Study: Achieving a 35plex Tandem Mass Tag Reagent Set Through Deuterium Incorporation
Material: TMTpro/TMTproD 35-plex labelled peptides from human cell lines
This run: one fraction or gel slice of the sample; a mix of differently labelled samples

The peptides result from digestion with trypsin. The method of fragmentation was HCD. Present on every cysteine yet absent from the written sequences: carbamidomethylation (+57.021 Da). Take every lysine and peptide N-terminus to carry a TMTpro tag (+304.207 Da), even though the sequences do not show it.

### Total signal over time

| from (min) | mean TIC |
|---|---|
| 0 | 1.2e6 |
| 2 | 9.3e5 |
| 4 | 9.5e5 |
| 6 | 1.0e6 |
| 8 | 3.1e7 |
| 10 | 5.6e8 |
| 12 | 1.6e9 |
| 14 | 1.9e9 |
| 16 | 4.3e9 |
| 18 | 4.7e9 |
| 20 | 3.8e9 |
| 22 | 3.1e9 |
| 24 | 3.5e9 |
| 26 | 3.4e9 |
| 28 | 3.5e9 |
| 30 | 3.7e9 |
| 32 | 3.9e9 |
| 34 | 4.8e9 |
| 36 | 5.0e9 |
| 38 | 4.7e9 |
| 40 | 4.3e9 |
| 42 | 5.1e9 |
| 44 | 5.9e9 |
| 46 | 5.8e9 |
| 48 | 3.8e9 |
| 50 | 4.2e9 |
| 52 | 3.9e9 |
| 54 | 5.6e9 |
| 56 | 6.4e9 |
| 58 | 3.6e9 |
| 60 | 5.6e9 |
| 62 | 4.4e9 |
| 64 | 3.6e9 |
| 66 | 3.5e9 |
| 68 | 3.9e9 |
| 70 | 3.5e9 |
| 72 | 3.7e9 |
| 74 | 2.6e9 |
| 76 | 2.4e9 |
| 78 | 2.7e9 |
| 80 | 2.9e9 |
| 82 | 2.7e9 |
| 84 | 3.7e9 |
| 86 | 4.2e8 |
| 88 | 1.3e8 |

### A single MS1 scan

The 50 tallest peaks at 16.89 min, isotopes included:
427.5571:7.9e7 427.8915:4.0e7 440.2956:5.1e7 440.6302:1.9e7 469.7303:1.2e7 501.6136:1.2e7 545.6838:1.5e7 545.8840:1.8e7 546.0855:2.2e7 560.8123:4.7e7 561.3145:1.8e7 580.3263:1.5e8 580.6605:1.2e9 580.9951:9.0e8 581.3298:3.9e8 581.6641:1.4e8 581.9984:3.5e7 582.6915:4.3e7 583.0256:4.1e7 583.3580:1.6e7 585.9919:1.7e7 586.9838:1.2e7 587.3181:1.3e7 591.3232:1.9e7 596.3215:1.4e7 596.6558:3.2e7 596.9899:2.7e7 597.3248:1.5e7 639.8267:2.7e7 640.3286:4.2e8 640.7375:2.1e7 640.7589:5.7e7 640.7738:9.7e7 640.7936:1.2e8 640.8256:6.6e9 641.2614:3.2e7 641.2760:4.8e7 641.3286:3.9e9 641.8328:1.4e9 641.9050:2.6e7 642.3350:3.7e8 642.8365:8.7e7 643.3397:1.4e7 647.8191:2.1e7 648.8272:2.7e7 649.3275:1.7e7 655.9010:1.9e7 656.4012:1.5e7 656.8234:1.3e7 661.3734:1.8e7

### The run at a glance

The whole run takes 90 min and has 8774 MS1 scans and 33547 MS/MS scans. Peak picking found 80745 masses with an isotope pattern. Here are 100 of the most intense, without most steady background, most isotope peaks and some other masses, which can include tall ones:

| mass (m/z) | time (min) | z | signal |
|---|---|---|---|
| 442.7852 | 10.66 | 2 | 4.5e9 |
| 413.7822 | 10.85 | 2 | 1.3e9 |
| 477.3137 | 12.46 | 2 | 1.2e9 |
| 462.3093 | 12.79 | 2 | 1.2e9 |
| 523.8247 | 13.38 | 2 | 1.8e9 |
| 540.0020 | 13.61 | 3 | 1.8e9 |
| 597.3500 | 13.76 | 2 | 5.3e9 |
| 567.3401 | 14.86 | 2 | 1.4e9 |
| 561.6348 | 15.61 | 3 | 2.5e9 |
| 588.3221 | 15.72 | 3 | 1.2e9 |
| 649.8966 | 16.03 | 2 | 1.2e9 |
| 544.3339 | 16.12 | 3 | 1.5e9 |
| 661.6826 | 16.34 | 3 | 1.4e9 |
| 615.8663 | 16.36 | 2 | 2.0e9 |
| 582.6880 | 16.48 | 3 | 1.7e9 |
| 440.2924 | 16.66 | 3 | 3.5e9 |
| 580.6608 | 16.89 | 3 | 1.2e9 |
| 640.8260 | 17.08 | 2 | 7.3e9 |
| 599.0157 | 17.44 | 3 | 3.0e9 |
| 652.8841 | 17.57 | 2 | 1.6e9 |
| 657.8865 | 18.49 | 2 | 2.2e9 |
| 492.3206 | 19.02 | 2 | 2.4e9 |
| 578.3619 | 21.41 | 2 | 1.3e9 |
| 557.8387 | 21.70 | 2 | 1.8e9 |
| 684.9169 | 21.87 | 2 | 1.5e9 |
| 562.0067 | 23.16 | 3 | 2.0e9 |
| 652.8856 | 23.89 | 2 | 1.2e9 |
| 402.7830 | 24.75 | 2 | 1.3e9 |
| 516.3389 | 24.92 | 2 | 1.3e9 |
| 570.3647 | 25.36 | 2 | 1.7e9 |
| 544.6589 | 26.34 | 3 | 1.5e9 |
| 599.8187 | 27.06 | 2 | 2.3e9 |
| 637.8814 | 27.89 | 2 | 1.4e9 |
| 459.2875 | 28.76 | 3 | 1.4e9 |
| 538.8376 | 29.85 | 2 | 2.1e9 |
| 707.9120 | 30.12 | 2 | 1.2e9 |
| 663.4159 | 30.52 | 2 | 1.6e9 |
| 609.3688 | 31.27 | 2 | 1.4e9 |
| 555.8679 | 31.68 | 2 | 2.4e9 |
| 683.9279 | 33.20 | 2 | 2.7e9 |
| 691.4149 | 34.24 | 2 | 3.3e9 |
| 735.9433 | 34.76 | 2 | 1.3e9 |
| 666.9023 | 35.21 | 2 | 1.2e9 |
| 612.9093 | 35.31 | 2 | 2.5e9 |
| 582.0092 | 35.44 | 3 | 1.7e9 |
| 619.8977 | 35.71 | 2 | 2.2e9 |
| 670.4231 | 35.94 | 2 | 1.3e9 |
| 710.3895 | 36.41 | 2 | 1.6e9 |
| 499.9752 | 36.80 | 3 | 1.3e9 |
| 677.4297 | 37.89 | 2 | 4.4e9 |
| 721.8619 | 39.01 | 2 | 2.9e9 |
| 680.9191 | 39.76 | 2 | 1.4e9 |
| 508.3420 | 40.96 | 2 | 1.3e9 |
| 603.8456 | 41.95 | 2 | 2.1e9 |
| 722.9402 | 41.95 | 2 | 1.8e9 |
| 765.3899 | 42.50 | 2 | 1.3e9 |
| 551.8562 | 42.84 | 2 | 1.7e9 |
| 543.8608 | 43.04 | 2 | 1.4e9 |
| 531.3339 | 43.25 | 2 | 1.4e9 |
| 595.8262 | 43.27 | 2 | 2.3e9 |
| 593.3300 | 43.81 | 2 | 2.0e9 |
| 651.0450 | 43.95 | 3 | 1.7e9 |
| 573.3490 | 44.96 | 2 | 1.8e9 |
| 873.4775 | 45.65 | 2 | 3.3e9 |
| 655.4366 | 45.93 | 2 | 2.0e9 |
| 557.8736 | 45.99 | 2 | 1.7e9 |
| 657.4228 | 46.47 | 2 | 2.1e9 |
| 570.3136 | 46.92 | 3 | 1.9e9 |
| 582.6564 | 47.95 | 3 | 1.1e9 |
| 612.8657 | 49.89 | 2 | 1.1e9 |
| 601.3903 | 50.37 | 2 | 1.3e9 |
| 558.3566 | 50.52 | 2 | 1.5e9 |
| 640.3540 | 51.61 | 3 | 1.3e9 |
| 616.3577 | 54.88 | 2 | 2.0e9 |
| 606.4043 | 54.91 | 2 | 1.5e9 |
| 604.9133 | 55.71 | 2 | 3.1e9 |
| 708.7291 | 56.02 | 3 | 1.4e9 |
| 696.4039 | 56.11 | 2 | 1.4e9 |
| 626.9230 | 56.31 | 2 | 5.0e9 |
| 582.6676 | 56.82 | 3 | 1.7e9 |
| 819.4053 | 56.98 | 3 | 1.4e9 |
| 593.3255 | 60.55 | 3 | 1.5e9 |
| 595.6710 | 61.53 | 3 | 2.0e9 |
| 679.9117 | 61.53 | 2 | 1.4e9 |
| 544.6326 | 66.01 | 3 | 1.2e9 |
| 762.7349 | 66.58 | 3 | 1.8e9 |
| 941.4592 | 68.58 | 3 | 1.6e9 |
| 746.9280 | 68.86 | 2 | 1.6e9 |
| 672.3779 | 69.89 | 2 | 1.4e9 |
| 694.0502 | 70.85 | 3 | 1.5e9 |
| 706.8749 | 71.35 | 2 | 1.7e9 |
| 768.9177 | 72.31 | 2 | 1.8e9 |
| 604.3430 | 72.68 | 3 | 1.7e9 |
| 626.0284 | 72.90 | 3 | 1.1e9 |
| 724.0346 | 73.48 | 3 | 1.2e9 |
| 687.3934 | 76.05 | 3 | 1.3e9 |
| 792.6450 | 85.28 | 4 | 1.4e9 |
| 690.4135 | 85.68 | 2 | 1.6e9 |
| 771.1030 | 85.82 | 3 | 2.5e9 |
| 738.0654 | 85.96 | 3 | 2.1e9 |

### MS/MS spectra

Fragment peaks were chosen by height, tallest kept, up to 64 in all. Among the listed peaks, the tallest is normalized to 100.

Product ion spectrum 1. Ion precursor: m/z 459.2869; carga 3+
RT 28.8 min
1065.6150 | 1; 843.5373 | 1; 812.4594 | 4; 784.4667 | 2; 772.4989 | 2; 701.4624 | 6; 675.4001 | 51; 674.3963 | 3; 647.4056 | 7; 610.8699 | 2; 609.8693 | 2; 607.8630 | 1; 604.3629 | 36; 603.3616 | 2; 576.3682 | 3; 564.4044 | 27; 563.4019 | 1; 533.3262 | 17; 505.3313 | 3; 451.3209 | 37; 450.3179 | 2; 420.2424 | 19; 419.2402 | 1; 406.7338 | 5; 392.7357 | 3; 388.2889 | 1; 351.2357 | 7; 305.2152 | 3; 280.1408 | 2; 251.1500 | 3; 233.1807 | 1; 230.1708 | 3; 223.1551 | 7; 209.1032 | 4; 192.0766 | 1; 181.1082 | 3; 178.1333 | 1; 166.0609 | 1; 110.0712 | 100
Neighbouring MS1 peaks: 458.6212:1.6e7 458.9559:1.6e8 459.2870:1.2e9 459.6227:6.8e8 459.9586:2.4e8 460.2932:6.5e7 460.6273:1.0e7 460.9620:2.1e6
ID: DIAAHIK, probable
Fragment assignments:
ion	m/z
Imm-H	110.0712
int(AH-CO)	181.1082
int(AH)	209.1032
int(HI-CO)	223.1551
int(HI)	251.1500
int(AAH)	280.1408
intact tag	305.2152
y3++	351.2357
b5++	406.7338
b1+	420.2424
y1+	451.3209
a2+	505.3313
b2+	533.3262
y2+	564.4044
a3+	576.3682
b3+	604.3629
a4+	647.4056
b4+	675.4001
y3+	701.4624
y4+	772.4989
a5+	784.4667
b5+	812.4594
y5+	843.5373

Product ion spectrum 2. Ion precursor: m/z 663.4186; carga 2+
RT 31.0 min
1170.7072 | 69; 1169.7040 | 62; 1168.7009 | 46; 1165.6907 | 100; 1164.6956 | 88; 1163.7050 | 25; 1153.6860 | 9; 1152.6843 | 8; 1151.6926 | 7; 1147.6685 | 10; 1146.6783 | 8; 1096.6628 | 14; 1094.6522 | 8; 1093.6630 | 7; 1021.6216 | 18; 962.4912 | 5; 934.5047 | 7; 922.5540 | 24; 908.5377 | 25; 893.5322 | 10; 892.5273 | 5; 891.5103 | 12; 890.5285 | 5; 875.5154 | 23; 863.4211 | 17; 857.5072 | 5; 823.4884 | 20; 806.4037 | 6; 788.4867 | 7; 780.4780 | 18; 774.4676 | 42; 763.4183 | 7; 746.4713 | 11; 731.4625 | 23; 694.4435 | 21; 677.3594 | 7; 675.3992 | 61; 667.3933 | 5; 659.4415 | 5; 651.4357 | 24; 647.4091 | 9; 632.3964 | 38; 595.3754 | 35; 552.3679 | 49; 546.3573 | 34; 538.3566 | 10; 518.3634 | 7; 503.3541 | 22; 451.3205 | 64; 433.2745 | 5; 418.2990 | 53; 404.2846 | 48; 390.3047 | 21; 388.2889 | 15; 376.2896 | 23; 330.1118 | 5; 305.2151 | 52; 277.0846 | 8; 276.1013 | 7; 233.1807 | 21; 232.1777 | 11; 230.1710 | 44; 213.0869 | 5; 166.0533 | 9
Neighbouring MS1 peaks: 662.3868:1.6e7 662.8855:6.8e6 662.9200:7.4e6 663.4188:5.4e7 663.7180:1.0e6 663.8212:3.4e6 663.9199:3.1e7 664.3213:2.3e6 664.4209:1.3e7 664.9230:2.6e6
ID: VVEVGSK, secure
Fragment assignments:
ion	m/z
intact tag	305.2151
a1+	376.2896
b1+	404.2846
y1+	451.3205
b2+	503.3541
y2+	538.3566
y3+	595.3754
b3+	632.3964
y4+	694.4435
b4+	731.4625
b5+	788.4867
y5+	823.4884
b6-H2O+	857.5072
b6+	875.5154
y6+	922.5540

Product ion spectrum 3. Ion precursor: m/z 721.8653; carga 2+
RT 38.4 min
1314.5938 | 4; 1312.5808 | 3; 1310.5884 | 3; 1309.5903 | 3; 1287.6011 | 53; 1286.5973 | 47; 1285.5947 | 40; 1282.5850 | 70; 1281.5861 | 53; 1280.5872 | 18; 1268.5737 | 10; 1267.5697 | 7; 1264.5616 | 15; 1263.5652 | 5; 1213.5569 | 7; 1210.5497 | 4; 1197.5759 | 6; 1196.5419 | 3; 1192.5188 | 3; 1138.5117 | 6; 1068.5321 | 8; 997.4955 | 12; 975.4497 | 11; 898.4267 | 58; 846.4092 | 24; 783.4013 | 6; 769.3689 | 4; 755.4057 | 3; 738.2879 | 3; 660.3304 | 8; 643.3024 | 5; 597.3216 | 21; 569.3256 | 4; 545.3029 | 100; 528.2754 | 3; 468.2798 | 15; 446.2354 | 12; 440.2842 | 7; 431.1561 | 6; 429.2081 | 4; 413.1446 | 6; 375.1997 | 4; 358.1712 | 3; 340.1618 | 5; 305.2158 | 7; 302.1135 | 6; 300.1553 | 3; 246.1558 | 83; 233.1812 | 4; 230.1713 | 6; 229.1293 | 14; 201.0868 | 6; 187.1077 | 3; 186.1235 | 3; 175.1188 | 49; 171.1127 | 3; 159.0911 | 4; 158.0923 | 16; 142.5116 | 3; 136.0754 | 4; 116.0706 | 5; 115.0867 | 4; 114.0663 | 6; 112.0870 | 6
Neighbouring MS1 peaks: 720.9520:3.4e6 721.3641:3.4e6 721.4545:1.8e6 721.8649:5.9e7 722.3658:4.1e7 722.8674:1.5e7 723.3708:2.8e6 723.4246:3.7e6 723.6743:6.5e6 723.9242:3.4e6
ID: YEWDVAEAR, secure
Fragment assignments:
ion	m/z
Imm-R-NH3	112.0870
Imm-Y	136.0754
y1-NH3+	158.0923
Imm-W	159.0911
int(VA)	171.1127
y1+	175.1188
int(AE)	201.0868
y2-NH3+	229.1293
y2+	246.1558
int(VAE)	300.1553
int(WD)	302.1135
intact tag	305.2158
y3-NH3+	358.1712
y3+	375.1997
int(EWD-H2O)	413.1446
y4-NH3+	429.2081
int(EWD)	431.1561
a1+	440.2842
y4+	446.2354
b1+	468.2798
y5-NH3+	528.2754
y5+	545.3029
a2+	569.3256
b2+	597.3216
y6-NH3+	643.3024
y6+	660.3304
a3+	755.4057
b3+	783.4013
y7+	846.4092
b4+	898.4267
y8+	975.4497
b5+	997.4955
b6+	1068.5321
b7+	1197.5759

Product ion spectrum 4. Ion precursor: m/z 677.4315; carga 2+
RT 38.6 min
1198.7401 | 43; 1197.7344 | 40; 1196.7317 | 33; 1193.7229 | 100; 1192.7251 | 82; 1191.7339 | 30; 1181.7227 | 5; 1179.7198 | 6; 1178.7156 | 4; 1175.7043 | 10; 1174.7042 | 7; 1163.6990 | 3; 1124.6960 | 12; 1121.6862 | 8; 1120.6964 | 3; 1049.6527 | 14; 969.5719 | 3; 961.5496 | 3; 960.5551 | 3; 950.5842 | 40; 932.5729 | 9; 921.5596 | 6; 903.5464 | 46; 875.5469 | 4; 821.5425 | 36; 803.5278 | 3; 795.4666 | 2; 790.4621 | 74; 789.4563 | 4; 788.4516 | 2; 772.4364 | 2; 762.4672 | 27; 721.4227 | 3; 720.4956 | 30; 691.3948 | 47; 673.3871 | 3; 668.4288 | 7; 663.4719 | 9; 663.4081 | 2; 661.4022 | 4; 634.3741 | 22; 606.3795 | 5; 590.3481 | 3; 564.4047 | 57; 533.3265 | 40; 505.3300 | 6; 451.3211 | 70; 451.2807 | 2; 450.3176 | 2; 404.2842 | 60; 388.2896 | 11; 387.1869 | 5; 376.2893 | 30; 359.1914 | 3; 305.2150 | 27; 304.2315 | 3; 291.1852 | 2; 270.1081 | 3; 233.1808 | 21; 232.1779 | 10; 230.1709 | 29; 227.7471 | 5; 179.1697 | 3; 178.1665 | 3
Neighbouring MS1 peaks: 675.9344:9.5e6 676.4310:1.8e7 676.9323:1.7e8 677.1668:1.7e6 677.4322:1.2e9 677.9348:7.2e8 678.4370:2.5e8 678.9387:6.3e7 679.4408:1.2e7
ID: VETGVLK, secure
Fragment assignments:
ion	m/z
intact tag	305.2150
a1+	376.2893
int(ETGV)	387.1869
b1+	404.2842
y1+	451.3211
a2+	505.3300
b2+	533.3265
y2+	564.4047
a3+	606.3795
b3+	634.3741
y3+	663.4719
prec-H2O++	668.4288
b4-H2O+	673.3871
b4+	691.3948
y4+	720.4956
a5+	762.4672
b5+	790.4621
y5-H2O+	803.5278
y5+	821.5425
b6+	903.5464
y6-H2O+	932.5729
y6+	950.5842

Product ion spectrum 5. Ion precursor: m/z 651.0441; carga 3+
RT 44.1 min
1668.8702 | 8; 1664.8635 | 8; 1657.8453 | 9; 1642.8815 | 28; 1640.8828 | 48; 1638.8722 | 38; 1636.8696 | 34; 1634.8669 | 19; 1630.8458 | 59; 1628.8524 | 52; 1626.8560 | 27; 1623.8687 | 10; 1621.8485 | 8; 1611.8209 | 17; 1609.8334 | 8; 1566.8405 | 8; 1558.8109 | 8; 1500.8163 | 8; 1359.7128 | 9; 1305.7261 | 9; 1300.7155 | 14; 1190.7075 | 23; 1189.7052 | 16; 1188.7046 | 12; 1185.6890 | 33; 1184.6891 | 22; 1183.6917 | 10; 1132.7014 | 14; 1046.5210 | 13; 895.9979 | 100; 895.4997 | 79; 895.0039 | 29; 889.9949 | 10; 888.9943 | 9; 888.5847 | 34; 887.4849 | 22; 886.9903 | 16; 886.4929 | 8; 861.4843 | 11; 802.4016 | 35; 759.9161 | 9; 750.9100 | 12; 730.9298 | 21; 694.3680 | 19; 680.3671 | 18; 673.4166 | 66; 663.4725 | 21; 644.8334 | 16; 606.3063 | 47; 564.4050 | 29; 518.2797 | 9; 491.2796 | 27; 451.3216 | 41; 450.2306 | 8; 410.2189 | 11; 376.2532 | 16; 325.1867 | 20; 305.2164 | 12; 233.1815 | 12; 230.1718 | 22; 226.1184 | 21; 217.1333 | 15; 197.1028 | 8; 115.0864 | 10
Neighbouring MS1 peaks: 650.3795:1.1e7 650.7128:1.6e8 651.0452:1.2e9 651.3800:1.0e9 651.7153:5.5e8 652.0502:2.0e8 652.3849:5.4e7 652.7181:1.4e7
ID: ADDGRPFPQVIK, secure
Fragment assignments:
ion	m/z
intact tag	305.2164
int(PQV)	325.1867
b1+	376.2532
b5++	410.2189
b6-NH3++	450.2306
y1+	451.3216
b2+	491.2796
y2+	564.4050
b3+	606.3063
b9++	644.8334
y3+	663.4725
y9++	673.4166
b10++	694.3680
y10++	730.9298
b11++	750.9100
b5-NH3+	802.4016
y5+	888.5847
b7-NH3+	1046.5210
y7+	1132.7014
b11+	1500.8163

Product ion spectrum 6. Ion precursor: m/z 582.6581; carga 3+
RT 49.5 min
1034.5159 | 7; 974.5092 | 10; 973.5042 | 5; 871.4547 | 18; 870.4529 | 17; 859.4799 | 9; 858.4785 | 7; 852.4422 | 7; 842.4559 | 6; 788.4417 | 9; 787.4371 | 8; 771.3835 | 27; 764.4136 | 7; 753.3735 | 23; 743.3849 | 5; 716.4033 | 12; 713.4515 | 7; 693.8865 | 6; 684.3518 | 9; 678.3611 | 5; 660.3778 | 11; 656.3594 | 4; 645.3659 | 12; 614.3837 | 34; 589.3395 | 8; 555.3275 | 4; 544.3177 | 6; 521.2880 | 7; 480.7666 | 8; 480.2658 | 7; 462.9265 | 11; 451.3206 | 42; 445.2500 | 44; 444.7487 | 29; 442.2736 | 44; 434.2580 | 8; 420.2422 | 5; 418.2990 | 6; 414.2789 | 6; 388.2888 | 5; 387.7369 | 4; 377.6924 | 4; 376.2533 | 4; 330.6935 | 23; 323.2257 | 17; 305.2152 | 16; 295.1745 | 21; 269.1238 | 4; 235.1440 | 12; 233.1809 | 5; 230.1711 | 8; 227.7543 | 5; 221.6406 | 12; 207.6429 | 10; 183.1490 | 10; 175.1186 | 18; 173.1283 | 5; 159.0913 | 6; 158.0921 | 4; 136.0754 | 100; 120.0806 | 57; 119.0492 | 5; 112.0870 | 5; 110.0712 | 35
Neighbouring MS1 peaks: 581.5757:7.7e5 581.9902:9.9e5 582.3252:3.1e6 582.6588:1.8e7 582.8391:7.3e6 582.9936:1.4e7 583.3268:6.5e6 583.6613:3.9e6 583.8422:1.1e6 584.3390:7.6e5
ID: HFALDAAATVAAQR, secure
Fragment assignments:
ion	m/z
Imm-H	110.0712
Imm-R-NH3	112.0870
Imm-F	120.0806
y1-NH3+	158.0921
y1+	175.1186
b1++	221.6406
b2++	295.1745
intact tag	305.2152
b3++	330.6935
a1+	414.2789
b1+	442.2736
b5++	444.7487
y4+	445.2500
b6++	480.2658
b6++ 13C	480.7666
y5+	544.3177
b2+	589.3395
y6+	645.3659
b3+	660.3778
y7+	716.4033
y8+	787.4371
y9+	858.4785
y10+	973.5042

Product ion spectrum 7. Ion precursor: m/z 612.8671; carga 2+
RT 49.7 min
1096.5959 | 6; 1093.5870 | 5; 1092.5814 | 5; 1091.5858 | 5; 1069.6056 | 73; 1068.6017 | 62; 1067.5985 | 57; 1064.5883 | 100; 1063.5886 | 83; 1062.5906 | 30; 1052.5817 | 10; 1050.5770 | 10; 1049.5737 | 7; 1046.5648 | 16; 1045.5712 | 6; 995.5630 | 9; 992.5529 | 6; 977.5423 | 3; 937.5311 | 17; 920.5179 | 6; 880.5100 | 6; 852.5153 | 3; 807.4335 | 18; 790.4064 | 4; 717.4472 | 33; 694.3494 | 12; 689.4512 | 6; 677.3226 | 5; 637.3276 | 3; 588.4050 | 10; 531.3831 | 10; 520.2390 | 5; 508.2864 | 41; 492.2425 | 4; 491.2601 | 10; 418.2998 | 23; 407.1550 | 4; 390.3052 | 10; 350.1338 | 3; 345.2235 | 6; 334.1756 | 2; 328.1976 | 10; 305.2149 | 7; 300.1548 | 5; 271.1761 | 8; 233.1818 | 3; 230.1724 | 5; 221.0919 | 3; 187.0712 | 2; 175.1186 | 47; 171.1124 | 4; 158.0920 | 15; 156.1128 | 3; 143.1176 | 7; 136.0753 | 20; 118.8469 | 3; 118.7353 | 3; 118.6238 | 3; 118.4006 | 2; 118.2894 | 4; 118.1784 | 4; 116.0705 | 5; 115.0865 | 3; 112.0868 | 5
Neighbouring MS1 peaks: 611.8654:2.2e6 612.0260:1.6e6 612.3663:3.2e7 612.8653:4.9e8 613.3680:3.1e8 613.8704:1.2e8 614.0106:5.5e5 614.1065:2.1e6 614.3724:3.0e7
ID: LIGEYGLR, secure
Fragment assignments:
ion	m/z
Imm-R-NH3	112.0868
Imm-Y	136.0753
y1-NH3+	158.0920
y1+	175.1186
y2-NH3+	271.1761
int(IGE)	300.1548
intact tag	305.2149
y3-NH3+	328.1976
int(YGL)	334.1756
y3+	345.2235
int(GEY)	350.1338
a1+	390.3052
int(GEYG)	407.1550
b1+	418.2998
y4-NH3+	491.2601
y4+	508.2864
b2+	531.3831
b3+	588.4050
y5+	637.3276
y6-NH3+	677.3226
a4+	689.4512
y6+	694.3494
b4+	717.4472
y7-NH3+	790.4064
y7+	807.4335
a5+	852.5153
b5+	880.5100
b6+	937.5311

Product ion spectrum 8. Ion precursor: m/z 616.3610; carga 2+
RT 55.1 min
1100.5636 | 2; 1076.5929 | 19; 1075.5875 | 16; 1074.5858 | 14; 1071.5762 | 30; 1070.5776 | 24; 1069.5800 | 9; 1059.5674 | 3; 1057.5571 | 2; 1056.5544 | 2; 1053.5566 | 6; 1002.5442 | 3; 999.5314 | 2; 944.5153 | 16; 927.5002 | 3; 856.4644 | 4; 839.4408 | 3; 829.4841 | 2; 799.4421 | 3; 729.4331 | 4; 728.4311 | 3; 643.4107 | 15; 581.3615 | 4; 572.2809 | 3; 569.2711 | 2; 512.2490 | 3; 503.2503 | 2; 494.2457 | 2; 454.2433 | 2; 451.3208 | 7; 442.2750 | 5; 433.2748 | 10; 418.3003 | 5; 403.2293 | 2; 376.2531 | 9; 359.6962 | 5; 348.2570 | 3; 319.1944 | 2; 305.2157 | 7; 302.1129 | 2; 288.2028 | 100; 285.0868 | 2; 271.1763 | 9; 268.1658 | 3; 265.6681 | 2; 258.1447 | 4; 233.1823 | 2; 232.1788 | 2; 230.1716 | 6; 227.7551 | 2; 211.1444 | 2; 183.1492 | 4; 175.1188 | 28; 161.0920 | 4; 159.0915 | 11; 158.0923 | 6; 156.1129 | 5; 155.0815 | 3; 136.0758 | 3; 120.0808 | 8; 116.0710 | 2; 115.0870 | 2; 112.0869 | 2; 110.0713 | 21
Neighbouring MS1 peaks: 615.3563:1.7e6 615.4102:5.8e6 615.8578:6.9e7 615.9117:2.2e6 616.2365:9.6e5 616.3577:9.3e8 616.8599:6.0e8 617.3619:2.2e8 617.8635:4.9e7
ID: AGPIWDLR, secure
Fragment assignments:
ion	m/z
Imm-R-NH3	112.0869
int(GP)	155.0815
y1-NH3+	158.0923
Imm-W	159.0915
y1+	175.1188
int(PI-CO)	183.1492
int(PI)	211.1444
int(GPI)	268.1658
y2-NH3+	271.1763
y2+	288.2028
int(WD)	302.1129
intact tag	305.2157
a1+	348.2570
b1+	376.2531
y3+	403.2293
b2+	433.2748
int(GPIW)	454.2433
int(PIWD)	512.2490
y4-NH3+	572.2809
b4+	643.4107
y6+	799.4421
b5+	829.4841
y7-NH3+	839.4408
y7+	856.4644
b6+	944.5153

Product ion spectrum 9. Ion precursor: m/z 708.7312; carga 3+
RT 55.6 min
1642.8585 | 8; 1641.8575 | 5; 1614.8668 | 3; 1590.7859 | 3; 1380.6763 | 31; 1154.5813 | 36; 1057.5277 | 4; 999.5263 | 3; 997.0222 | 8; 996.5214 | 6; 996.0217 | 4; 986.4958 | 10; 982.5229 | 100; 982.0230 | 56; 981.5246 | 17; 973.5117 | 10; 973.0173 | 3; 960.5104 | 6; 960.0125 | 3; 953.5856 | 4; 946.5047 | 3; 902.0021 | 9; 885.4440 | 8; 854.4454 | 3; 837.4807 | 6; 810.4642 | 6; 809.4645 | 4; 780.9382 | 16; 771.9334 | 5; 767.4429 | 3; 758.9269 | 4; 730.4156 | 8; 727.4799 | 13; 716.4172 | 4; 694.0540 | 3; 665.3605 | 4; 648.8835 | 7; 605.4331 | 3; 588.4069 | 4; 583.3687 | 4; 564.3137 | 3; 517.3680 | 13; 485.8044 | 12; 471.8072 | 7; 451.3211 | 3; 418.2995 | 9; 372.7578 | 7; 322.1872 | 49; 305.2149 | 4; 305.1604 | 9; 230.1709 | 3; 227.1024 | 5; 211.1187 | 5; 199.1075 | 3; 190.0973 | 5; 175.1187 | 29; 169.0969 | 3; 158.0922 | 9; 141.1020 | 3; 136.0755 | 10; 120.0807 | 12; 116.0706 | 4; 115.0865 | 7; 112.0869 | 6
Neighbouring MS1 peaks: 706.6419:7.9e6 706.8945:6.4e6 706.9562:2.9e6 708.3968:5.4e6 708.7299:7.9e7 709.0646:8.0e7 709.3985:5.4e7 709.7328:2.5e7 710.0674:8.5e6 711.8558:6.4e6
ID: LVARPEPATGYTLEFR, secure
Fragment assignments:
ion	m/z
Imm-R-NH3	112.0869
Imm-F	120.0807
Imm-Y	136.0755
int(PA-CO)	141.1020
y1-NH3+	158.0922
int(PA)	169.0969
y1+	175.1187
int(PE-CO)	199.1075
int(PE)	227.1024
y2-NH3+	305.1604
intact tag	305.2149
y2+	322.1872
b4++	372.7578
b1+	418.2995
b6++	485.8044
b2+	517.3680
y4+	564.3137
b3+	588.4069
b10++	648.8835
y5+	665.3605
b4-NH3+	727.4799
b11++	730.4156
b12-H2O++	771.9334
b12++	780.9382
b13++	837.4807
y7+	885.4440
b14++	902.0021
y8+	986.4958
y9+	1057.5277
y10+	1154.5813
y12+	1380.6763
y14-NH3+	1590.7859

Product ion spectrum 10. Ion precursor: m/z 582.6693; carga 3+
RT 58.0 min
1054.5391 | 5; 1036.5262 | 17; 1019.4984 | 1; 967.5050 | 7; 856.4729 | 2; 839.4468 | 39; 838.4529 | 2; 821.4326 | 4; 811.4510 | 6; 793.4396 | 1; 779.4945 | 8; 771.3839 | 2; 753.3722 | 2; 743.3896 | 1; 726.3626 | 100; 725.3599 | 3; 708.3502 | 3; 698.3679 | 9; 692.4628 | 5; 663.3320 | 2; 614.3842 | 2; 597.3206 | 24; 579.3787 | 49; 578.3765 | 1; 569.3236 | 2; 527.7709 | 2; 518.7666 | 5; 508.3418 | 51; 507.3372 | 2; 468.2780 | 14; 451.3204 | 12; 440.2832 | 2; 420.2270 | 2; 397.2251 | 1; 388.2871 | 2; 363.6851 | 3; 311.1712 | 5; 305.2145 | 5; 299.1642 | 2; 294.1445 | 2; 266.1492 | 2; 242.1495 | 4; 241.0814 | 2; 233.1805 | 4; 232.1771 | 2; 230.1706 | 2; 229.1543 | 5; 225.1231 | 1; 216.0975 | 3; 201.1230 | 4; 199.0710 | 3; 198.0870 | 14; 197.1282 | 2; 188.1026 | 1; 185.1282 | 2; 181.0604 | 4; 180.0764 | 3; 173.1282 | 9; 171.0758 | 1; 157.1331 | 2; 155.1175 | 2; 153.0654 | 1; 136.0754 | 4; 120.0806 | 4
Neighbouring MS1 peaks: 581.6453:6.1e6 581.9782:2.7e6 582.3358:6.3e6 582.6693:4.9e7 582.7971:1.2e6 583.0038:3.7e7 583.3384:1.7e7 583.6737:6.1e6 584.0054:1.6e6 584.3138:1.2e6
ID: YEELQSLAGK, secure
Fragment assignments:
ion	m/z
Imm-Y	136.0754
int(LA-CO)	157.1331
int(SL-CO)	173.1282
int(LA)	185.1282
int(QS-CO)	188.1026
int(QS-H2O)	198.0870
int(SL)	201.1230
int(QS)	216.0975
int(LQ)	242.1495
intact tag	305.2145
a1+	440.2832
y1+	451.3204
b1+	468.2780
y2+	508.3418
a2+	569.3236
y3+	579.3787
b2+	597.3206
y4+	692.4628
a3+	698.3679
b3-H2O+	708.3502
b3+	726.3626
y5+	779.4945
a4+	811.4510
b4-H2O+	821.4326
b4+	839.4468
b5+	967.5050
b6-H2O+	1036.5262
b6+	1054.5391

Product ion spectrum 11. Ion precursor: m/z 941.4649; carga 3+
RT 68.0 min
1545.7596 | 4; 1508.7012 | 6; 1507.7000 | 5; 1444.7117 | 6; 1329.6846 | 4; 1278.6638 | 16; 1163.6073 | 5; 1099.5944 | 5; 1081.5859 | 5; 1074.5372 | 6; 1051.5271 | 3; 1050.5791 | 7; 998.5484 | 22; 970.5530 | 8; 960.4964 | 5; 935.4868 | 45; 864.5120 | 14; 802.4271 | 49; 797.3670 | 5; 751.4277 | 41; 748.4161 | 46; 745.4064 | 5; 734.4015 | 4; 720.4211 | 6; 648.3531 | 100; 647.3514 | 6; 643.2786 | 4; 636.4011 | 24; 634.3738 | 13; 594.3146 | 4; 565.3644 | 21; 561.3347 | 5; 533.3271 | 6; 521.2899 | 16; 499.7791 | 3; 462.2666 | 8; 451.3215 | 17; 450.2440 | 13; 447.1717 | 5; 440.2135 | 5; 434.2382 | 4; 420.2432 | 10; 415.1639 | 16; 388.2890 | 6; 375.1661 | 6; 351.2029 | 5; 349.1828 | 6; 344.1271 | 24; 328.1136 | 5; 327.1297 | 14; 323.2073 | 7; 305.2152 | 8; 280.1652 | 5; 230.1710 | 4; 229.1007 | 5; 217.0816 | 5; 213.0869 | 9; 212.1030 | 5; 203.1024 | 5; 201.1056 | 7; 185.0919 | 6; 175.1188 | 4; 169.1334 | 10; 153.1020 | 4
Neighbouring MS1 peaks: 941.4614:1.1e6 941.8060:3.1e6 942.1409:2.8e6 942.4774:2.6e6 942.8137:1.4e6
ID: TDLNPDNLQGGDDLDPNYVLSSR, secure
Fragment assignments:
ion	m/z
y1+	175.1188
intact tag	305.2152
int(NPD)	327.1297
y3+	349.1828
int(PNY)	375.1661
int(DLNP)	440.2135
y4+	462.2666
b2+	521.2899
y5+	561.3347
b3+	634.3738
a4+	720.4211
b4+	748.4161
y8+	935.4868
b6+	960.4964
b7+	1074.5372
y10+	1163.6073
y14+	1507.7000
y14+ 13C	1508.7012

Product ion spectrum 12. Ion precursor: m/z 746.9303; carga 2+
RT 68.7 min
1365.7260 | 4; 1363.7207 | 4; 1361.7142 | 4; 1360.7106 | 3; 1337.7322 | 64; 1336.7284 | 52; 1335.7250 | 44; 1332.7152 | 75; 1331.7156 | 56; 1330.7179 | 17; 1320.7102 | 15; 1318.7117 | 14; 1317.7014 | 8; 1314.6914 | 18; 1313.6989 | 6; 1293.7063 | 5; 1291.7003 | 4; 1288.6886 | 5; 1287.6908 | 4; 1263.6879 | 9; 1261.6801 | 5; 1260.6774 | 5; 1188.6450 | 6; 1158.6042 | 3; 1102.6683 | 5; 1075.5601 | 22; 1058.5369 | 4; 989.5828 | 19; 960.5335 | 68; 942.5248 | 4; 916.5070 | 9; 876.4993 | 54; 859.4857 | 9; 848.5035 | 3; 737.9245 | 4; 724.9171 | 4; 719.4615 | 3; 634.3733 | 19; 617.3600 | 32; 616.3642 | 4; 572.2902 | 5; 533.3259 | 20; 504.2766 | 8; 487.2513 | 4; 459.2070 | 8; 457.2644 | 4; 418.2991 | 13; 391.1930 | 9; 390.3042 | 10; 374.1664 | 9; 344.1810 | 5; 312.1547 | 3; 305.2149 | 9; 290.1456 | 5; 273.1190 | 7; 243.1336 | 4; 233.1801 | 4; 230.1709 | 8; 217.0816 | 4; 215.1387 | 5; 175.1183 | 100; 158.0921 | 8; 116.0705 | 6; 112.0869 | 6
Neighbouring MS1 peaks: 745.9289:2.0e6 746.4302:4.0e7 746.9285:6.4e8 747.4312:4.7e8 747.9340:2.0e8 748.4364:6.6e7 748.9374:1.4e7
ID: IDTIEIITDR, secure
Fragment assignments:
ion	m/z
Imm-R-NH3	112.0869
y1-NH3+	158.0921
y1+	175.1183
int(TI)	215.1387
int(DT)	217.0816
int(IE)	243.1336
y2-NH3+	273.1190
y2+	290.1456
intact tag	305.2149
int(TIE)	344.1810
y3-NH3+	374.1664
a1+	390.3042
y3+	391.1930
b1+	418.2991
int(TIEI)	457.2644
int(DTIE)	459.2070
y4-NH3+	487.2513
y4+	504.2766
b2+	533.3259
b3-H2O+	616.3642
y5+	617.3600
b3+	634.3733
prec-H2O++	737.9245
a5+	848.5035
y7+	859.4857
b5+	876.4993
y8-H2O+	942.5248
y8+	960.5335
b6+	989.5828
y9-NH3+	1058.5369
y9+	1075.5601
b7+	1102.6683

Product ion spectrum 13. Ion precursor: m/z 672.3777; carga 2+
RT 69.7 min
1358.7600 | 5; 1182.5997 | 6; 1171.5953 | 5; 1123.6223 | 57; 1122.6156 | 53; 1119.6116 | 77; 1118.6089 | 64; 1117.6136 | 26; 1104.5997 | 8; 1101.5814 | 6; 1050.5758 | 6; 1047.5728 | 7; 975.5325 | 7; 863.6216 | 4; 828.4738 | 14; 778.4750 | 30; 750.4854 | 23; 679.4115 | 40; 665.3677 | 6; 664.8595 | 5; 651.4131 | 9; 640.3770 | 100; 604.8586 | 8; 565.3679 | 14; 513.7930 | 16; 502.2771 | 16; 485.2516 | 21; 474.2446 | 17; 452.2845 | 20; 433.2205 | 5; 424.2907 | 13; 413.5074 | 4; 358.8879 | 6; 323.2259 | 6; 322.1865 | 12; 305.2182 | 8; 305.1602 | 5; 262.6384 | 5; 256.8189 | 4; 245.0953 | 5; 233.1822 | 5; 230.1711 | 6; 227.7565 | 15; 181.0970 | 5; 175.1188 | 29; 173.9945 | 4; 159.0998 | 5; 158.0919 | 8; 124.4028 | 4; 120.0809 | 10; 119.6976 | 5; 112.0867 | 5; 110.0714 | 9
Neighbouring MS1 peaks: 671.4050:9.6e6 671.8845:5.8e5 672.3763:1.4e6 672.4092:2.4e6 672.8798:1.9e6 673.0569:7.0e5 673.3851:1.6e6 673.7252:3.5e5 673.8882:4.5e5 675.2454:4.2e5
ID: FLNVPM(ox)FR, secure
Fragment assignments:
ion	m/z
Imm-R-NH3	112.0867
Imm-F	120.0809
y1-NH3+	158.0919
y1+	175.1188
y2-NH3+	305.1602
y2+	322.1865
a1+	424.2907
b1+	452.2845
y4-CH4SO+	502.2771
b2+	565.3679
prec-CH4SO++	640.3770
a3+	651.4131
b3+	679.4115
a4+	750.4854
b4+	778.4750
y7-CH4SO+	828.4738

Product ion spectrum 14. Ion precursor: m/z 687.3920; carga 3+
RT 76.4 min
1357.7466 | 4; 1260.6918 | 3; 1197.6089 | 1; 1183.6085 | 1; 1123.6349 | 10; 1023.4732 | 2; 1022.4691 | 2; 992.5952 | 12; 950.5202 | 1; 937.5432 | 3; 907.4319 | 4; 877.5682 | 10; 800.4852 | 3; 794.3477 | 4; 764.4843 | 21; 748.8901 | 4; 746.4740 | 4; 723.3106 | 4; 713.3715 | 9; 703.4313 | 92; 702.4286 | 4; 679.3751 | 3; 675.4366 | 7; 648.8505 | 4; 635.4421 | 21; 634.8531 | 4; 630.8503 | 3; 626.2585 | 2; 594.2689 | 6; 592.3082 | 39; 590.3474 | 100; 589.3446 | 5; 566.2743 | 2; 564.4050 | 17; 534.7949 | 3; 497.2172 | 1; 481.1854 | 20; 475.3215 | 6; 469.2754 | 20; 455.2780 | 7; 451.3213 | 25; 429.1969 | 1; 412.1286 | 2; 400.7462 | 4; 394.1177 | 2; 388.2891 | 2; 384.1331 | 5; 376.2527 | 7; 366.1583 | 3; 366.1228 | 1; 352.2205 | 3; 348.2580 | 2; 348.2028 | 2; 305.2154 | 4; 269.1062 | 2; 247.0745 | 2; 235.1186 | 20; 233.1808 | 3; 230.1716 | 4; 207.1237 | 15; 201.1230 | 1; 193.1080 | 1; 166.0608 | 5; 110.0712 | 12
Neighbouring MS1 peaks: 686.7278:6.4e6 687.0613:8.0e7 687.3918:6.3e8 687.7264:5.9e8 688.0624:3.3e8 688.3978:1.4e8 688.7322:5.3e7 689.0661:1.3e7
ID: AVDIPHMDIEALK, probable
Fragment assignments:
ion	m/z
Imm-H	110.0712
int(PH-CO)	207.1237
int(PH)	235.1186
int(MD)	247.0745
int(HM)	269.1062
intact tag	305.2154
int(IPH)	348.2028
a1+	348.2580
int(PHM)	366.1583
b1+	376.2527
int(HMD)	384.1331
int(DIEA)	429.1969
y1+	451.3213
b6++	469.2754
b2+	475.3215
int(PHMD)	481.1854
int(HMDI)	497.2172
b7++	534.7949
y2+	564.4050
b3+	590.3474
b8++	592.3082
int(PHMDI)	594.2689
y8++	630.8503
y3+	635.4421
b9++	648.8505
a4+	675.4366
y9++	679.3751
b4+	703.4313
b10++	713.3715
int(PHMDIE)	723.3106
y4-H2O+	746.4740
b11++	748.8901
y4+	764.4843
b5+	800.4852
y5+	877.5682
b6+	937.5432
y6+	992.5952
y7+	1123.6349
b8+	1183.6085
y8+	1260.6918
y9+	1357.7466

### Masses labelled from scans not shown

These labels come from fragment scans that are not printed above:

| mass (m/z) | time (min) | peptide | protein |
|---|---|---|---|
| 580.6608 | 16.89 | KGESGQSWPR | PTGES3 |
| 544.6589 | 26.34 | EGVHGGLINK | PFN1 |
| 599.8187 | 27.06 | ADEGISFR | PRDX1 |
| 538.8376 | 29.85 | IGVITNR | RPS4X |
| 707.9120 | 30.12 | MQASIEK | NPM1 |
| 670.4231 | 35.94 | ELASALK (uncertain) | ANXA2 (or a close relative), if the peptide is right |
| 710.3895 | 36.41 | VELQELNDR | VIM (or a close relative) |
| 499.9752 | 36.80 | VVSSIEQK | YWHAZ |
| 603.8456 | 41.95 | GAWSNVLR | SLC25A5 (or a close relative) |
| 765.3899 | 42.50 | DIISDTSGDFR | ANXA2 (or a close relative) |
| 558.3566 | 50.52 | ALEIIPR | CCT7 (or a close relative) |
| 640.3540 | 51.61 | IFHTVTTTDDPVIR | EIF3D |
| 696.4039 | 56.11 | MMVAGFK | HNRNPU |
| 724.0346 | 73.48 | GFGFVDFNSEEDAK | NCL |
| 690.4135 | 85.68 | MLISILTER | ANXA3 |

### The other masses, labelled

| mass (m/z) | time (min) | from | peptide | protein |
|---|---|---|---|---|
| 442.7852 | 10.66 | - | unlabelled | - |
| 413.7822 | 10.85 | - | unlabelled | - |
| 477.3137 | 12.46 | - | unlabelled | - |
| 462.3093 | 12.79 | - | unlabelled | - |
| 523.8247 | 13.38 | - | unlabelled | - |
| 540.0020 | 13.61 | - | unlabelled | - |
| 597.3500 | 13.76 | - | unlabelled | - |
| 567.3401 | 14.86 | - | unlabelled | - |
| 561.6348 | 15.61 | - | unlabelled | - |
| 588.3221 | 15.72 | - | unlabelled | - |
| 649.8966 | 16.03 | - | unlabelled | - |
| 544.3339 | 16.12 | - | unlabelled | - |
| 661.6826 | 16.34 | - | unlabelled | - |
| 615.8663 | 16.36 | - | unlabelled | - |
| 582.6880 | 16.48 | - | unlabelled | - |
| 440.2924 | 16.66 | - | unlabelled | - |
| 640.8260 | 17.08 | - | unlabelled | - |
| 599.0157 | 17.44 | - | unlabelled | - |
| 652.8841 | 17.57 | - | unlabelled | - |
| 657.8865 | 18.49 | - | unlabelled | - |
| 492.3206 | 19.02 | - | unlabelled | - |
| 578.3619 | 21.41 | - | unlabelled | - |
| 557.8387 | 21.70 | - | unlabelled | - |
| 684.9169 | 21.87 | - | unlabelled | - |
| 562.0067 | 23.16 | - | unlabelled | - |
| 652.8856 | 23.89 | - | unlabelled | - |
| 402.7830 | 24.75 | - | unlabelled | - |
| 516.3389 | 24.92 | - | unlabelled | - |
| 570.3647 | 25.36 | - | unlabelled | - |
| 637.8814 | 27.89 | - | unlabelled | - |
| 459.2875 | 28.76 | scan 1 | DIAAHIK | DYNLL1 |
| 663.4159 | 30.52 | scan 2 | VVEVGSK | PKM |
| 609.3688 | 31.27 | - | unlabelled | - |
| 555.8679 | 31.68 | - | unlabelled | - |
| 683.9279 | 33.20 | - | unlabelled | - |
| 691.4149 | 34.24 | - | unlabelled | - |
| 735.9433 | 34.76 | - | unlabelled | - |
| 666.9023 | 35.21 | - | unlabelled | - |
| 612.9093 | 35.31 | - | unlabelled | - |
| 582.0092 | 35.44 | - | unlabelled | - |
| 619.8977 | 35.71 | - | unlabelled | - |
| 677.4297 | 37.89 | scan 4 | VETGVLK | EEF1A1 (or a close relative) |
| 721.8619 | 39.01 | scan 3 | YEWDVAEAR | EEF2 |
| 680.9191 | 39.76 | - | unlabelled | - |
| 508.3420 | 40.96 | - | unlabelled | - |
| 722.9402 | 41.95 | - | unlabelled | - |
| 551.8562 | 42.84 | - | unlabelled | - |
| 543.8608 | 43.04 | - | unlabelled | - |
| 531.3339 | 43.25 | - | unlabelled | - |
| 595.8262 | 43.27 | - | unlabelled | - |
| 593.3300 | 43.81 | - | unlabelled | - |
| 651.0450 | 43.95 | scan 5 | ADDGRPFPQVIK | ALDOA |
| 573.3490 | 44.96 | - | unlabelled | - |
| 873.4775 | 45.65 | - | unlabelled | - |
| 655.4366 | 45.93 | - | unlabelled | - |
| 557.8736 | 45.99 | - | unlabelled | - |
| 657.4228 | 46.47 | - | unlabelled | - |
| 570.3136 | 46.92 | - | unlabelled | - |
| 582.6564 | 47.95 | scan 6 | HFALDAAATVAAQR | AMOT |
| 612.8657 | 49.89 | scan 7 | LIGEYGLR | RPS9 |
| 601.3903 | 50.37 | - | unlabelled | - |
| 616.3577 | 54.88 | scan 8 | AGPIWDLR | SYNCRIP (or a close relative) |
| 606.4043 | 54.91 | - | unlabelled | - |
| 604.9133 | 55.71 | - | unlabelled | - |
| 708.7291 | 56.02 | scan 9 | LVARPEPATGYTLEFR | FSCN1 |
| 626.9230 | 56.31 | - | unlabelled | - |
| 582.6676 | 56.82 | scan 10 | YEELQSLAGK | KRT8 (or a close relative) |
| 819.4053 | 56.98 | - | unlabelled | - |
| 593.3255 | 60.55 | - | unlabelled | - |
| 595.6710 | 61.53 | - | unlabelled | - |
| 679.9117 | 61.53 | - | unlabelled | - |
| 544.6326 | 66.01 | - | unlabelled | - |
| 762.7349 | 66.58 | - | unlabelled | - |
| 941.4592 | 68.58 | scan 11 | TDLNPDNLQGGDDLDPNYVLSSR | CKB |
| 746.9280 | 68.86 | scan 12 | IDTIEIITDR | HNRNPA2B1 |
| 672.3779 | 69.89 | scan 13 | FLNVPM(ox)FR | XPO1 |
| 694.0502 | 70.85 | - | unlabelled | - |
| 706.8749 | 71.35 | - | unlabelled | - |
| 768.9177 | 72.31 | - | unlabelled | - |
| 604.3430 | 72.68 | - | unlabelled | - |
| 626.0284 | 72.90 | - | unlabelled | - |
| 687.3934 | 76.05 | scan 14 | AVDIPHMDIEALK | RPL10A |
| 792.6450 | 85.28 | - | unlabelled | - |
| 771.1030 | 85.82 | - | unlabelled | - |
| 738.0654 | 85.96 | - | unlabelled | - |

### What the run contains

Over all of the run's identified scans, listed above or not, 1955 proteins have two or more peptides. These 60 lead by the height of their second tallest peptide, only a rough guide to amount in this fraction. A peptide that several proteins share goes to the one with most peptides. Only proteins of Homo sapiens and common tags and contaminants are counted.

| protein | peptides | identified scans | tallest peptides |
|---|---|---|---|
| Actin, cytoplasmic 2 (ACTG1, P63261) (or a close relative) | 18 | 49 | 3.9e9 1.7e9 3.4e8 |
| Annexin A2 (ANXA2, P07355) | 11 | 13 | 1.3e9 1.3e9 3.5e8 |
| Keratin, type II cytoskeletal 8 (KRT8, P05787) | 13 | 18 | 1.7e9 1.1e9 2.7e8 |
| Fructose-bisphosphate aldolase A (ALDOA, P04075) | 12 | 29 | 1.7e9 8.6e8 2.7e8 |
| Peroxiredoxin-1 (PRDX1, Q06830) | 9 | 34 | 2.3e9 8.3e8 2.8e8 |
| Fatty acid synthase (FASN, P49327) | 32 | 45 | 1.0e9 7.8e8 4.1e8 |
| Elongation factor 2 (EEF2, P13639) | 20 | 28 | 2.9e9 6.7e8 1.3e8 |
| Alpha-2-HS-glycoprotein (AHSG, P12763, Bos taurus), a common contaminant | 5 | 6 | 7.6e8 6.4e8 9.3e7 |
| Elongation factor 1-alpha 1 (EEF1A1, P68104) (or a close relative) | 14 | 28 | 4.4e9 6.2e8 3.3e8 |
| Heterogeneous nuclear ribonucleoproteins A2/B1 (HNRNPA2B1, P22626) | 6 | 11 | 1.6e9 6.2e8 9.1e7 |
| S-formylglutathione hydrolase (ESD, P10768) | 7 | 7 | 5.6e8 5.2e8 3.0e7 |
| 26S proteasome regulatory subunit 6A (PSMC3, P17980) | 7 | 7 | 6.9e8 5.2e8 4.3e8 |
| Large ribosomal subunit protein uL4 (RPL4, P36578) | 7 | 7 | 8.4e8 5.0e8 5.6e6 |
| Albumin (ALB, P02769, Bos taurus), a common contaminant | 22 | 33 | 5.4e8 4.9e8 3.8e8 |
| T-complex protein 1 subunit theta (CCT8, P50990) | 14 | 28 | 7.4e8 4.5e8 2.9e8 |
| Prelamin-A/C (LMNA, P02545) | 13 | 14 | 4.9e8 4.5e8 4.3e8 |
| Protein disulfide-isomerase (P4HB, P07237) | 5 | 11 | 6.3e8 4.5e8 4.2e8 |
| X-ray repair cross-complementing protein 5 (XRCC5, P13010) | 9 | 11 | 5.1e8 4.4e8 1.7e8 |
| Heterogeneous nuclear ribonucleoprotein Q (SYNCRIP, O60506) | 8 | 11 | 2.0e9 4.2e8 3.1e8 |
| Heat shock protein HSP 90-beta (HSP90AB1, P08238) | 32 | 50 | 6.7e8 4.1e8 3.2e8 |
| T-complex protein 1 subunit eta (CCT7, Q99832) | 10 | 13 | 1.5e9 4.1e8 7.2e7 |
| Ras GTPase-activating protein-binding protein 1 (G3BP1, Q13283) | 3 | 7 | 5.3e8 4.1e8 7.0e6 |
| Filamin-B (FLNB, O75369) | 13 | 15 | 4.8e8 3.8e8 2.1e8 |
| Heterogeneous nuclear ribonucleoprotein M (HNRNPM, P52272) | 16 | 32 | 5.2e8 3.7e8 1.5e8 |
| Phosphoglycerate kinase 1 (PGK1, P00558) | 6 | 11 | 6.3e8 3.7e8 6.3e7 |
| Heat shock cognate 71 kDa protein (HSPA8, P11142) | 17 | 36 | 1.6e9 3.4e8 3.2e8 |
| Nucleolin (NCL, P19338) | 12 | 27 | 1.2e9 3.4e8 3.4e8 |
| Endoplasmin (HSP90B1, P14625) | 10 | 16 | 5.5e8 3.2e8 2.9e8 |
| Src substrate cortactin (CTTN, Q14247) | 6 | 9 | 3.9e8 3.2e8 2.1e8 |
| Elongation factor 1-gamma (EEF1G, P26641) | 11 | 14 | 8.5e8 3.0e8 2.7e8 |
| Heterogeneous nuclear ribonucleoprotein A1 (HNRNPA1, P09651) | 7 | 12 | 6.6e8 3.0e8 8.8e7 |
| Small ribosomal subunit protein eS19 (RPS19, P39019) | 3 | 9 | 3.4e8 3.0e8 9.4e6 |
| Interleukin enhancer-binding factor 3 (ILF3, Q12906) | 12 | 19 | 1.1e9 2.9e8 1.5e8 |
| Far upstream element-binding protein 1 (FUBP1, Q96AE4) | 4 | 5 | 4.0e8 2.9e8 7.6e7 |
| Vimentin (VIM, P08670) | 11 | 16 | 1.6e9 2.8e8 2.4e8 |
| ADP-ribosylation factor 1 (ARF1, P84077) (or a close relative) | 4 | 13 | 6.3e8 2.8e8 5.5e6 |
| Proteasome subunit alpha type-6 (PSMA6, P60900) | 5 | 8 | 7.9e8 2.8e8 1.8e8 |
| T-complex protein 1 subunit epsilon (CCT5, P48643) | 10 | 14 | 6.8e8 2.7e8 2.5e8 |
| Calcyclin-binding protein (CACYBP, Q9HB71) | 5 | 9 | 4.8e8 2.7e8 8.8e7 |
| MICOS complex subunit MIC60 (IMMT, Q16891) | 8 | 8 | 4.5e8 2.6e8 1.5e8 |
| Importin subunit beta-1 (KPNB1, Q14974) | 5 | 11 | 5.0e8 2.4e8 4.6e6 |
| Clathrin light chain A (CLTA, P09496) | 4 | 6 | 4.4e8 2.4e8 7.7e7 |
| Large ribosomal subunit protein eL15 (RPL15, P61313) | 3 | 4 | 8.5e8 2.4e8 7.5e6 |
| Prostaglandin E synthase 3 (PTGES3, Q15185) | 3 | 3 | 1.2e9 2.4e8 7.0e6 |
| Keratin, type I cytoskeletal 19 (KRT19, P08727) | 15 | 18 | 2.5e8 2.3e8 1.3e8 |
| Probable ATP-dependent RNA helicase DDX5 (DDX5, P17844) | 9 | 11 | 4.5e8 2.3e8 1.8e8 |
| Heterogeneous nuclear ribonucleoprotein A/B (HNRNPAB, Q99729) | 9 | 9 | 3.8e8 2.3e8 8.1e7 |
| Poly(U)-binding-splicing factor PUF60 (PUF60, Q9UHX1) | 6 | 9 | 4.6e8 2.3e8 1.4e8 |
| ATP synthase F(1) complex subunit beta, mitochondrial (ATP5F1B, P06576) | 8 | 8 | 6.8e8 2.3e8 7.9e7 |
| Sideroflexin-1 (SFXN1, Q9H9B4) | 3 | 3 | 2.7e8 2.3e8 1.8e7 |
| 10 kDa heat shock protein, mitochondrial (HSPE1, P61604) | 3 | 3 | 3.2e8 2.2e8 3.4e7 |
| Glyceraldehyde-3-phosphate dehydrogenase (GAPDH, P04406) | 9 | 37 | 3.4e8 2.1e8 1.2e8 |
| Pre-mRNA-processing-splicing factor 8 (PRPF8, Q6P2Q9) | 12 | 12 | 2.5e8 2.1e8 1.1e8 |
| T-complex protein 1 subunit alpha (TCP1, P17987) | 10 | 12 | 2.4e8 2.1e8 1.2e8 |
| Transitional endoplasmic reticulum ATPase (VCP, P55072) | 9 | 9 | 2.1e8 2.1e8 3.2e7 |
| L-lactate dehydrogenase A chain (LDHA, P00338) | 7 | 7 | 3.7e8 2.1e8 2.5e7 |
| Aspartate aminotransferase, mitochondrial (GOT2, P00505) | 6 | 6 | 7.0e8 2.1e8 1.2e8 |
| Small ribosomal subunit protein uS17 (RPS11, P62280) | 3 | 4 | 2.2e8 2.1e8 6.4e6 |
| Dynein light chain 1, cytoplasmic (DYNLL1, P63167) | 2 | 4 | 1.4e9 2.1e8 |
| Stress-70 protein, mitochondrial (HSPA9, P38646) | 16 | 18 | 2.6e8 2.0e8 6.1e7 |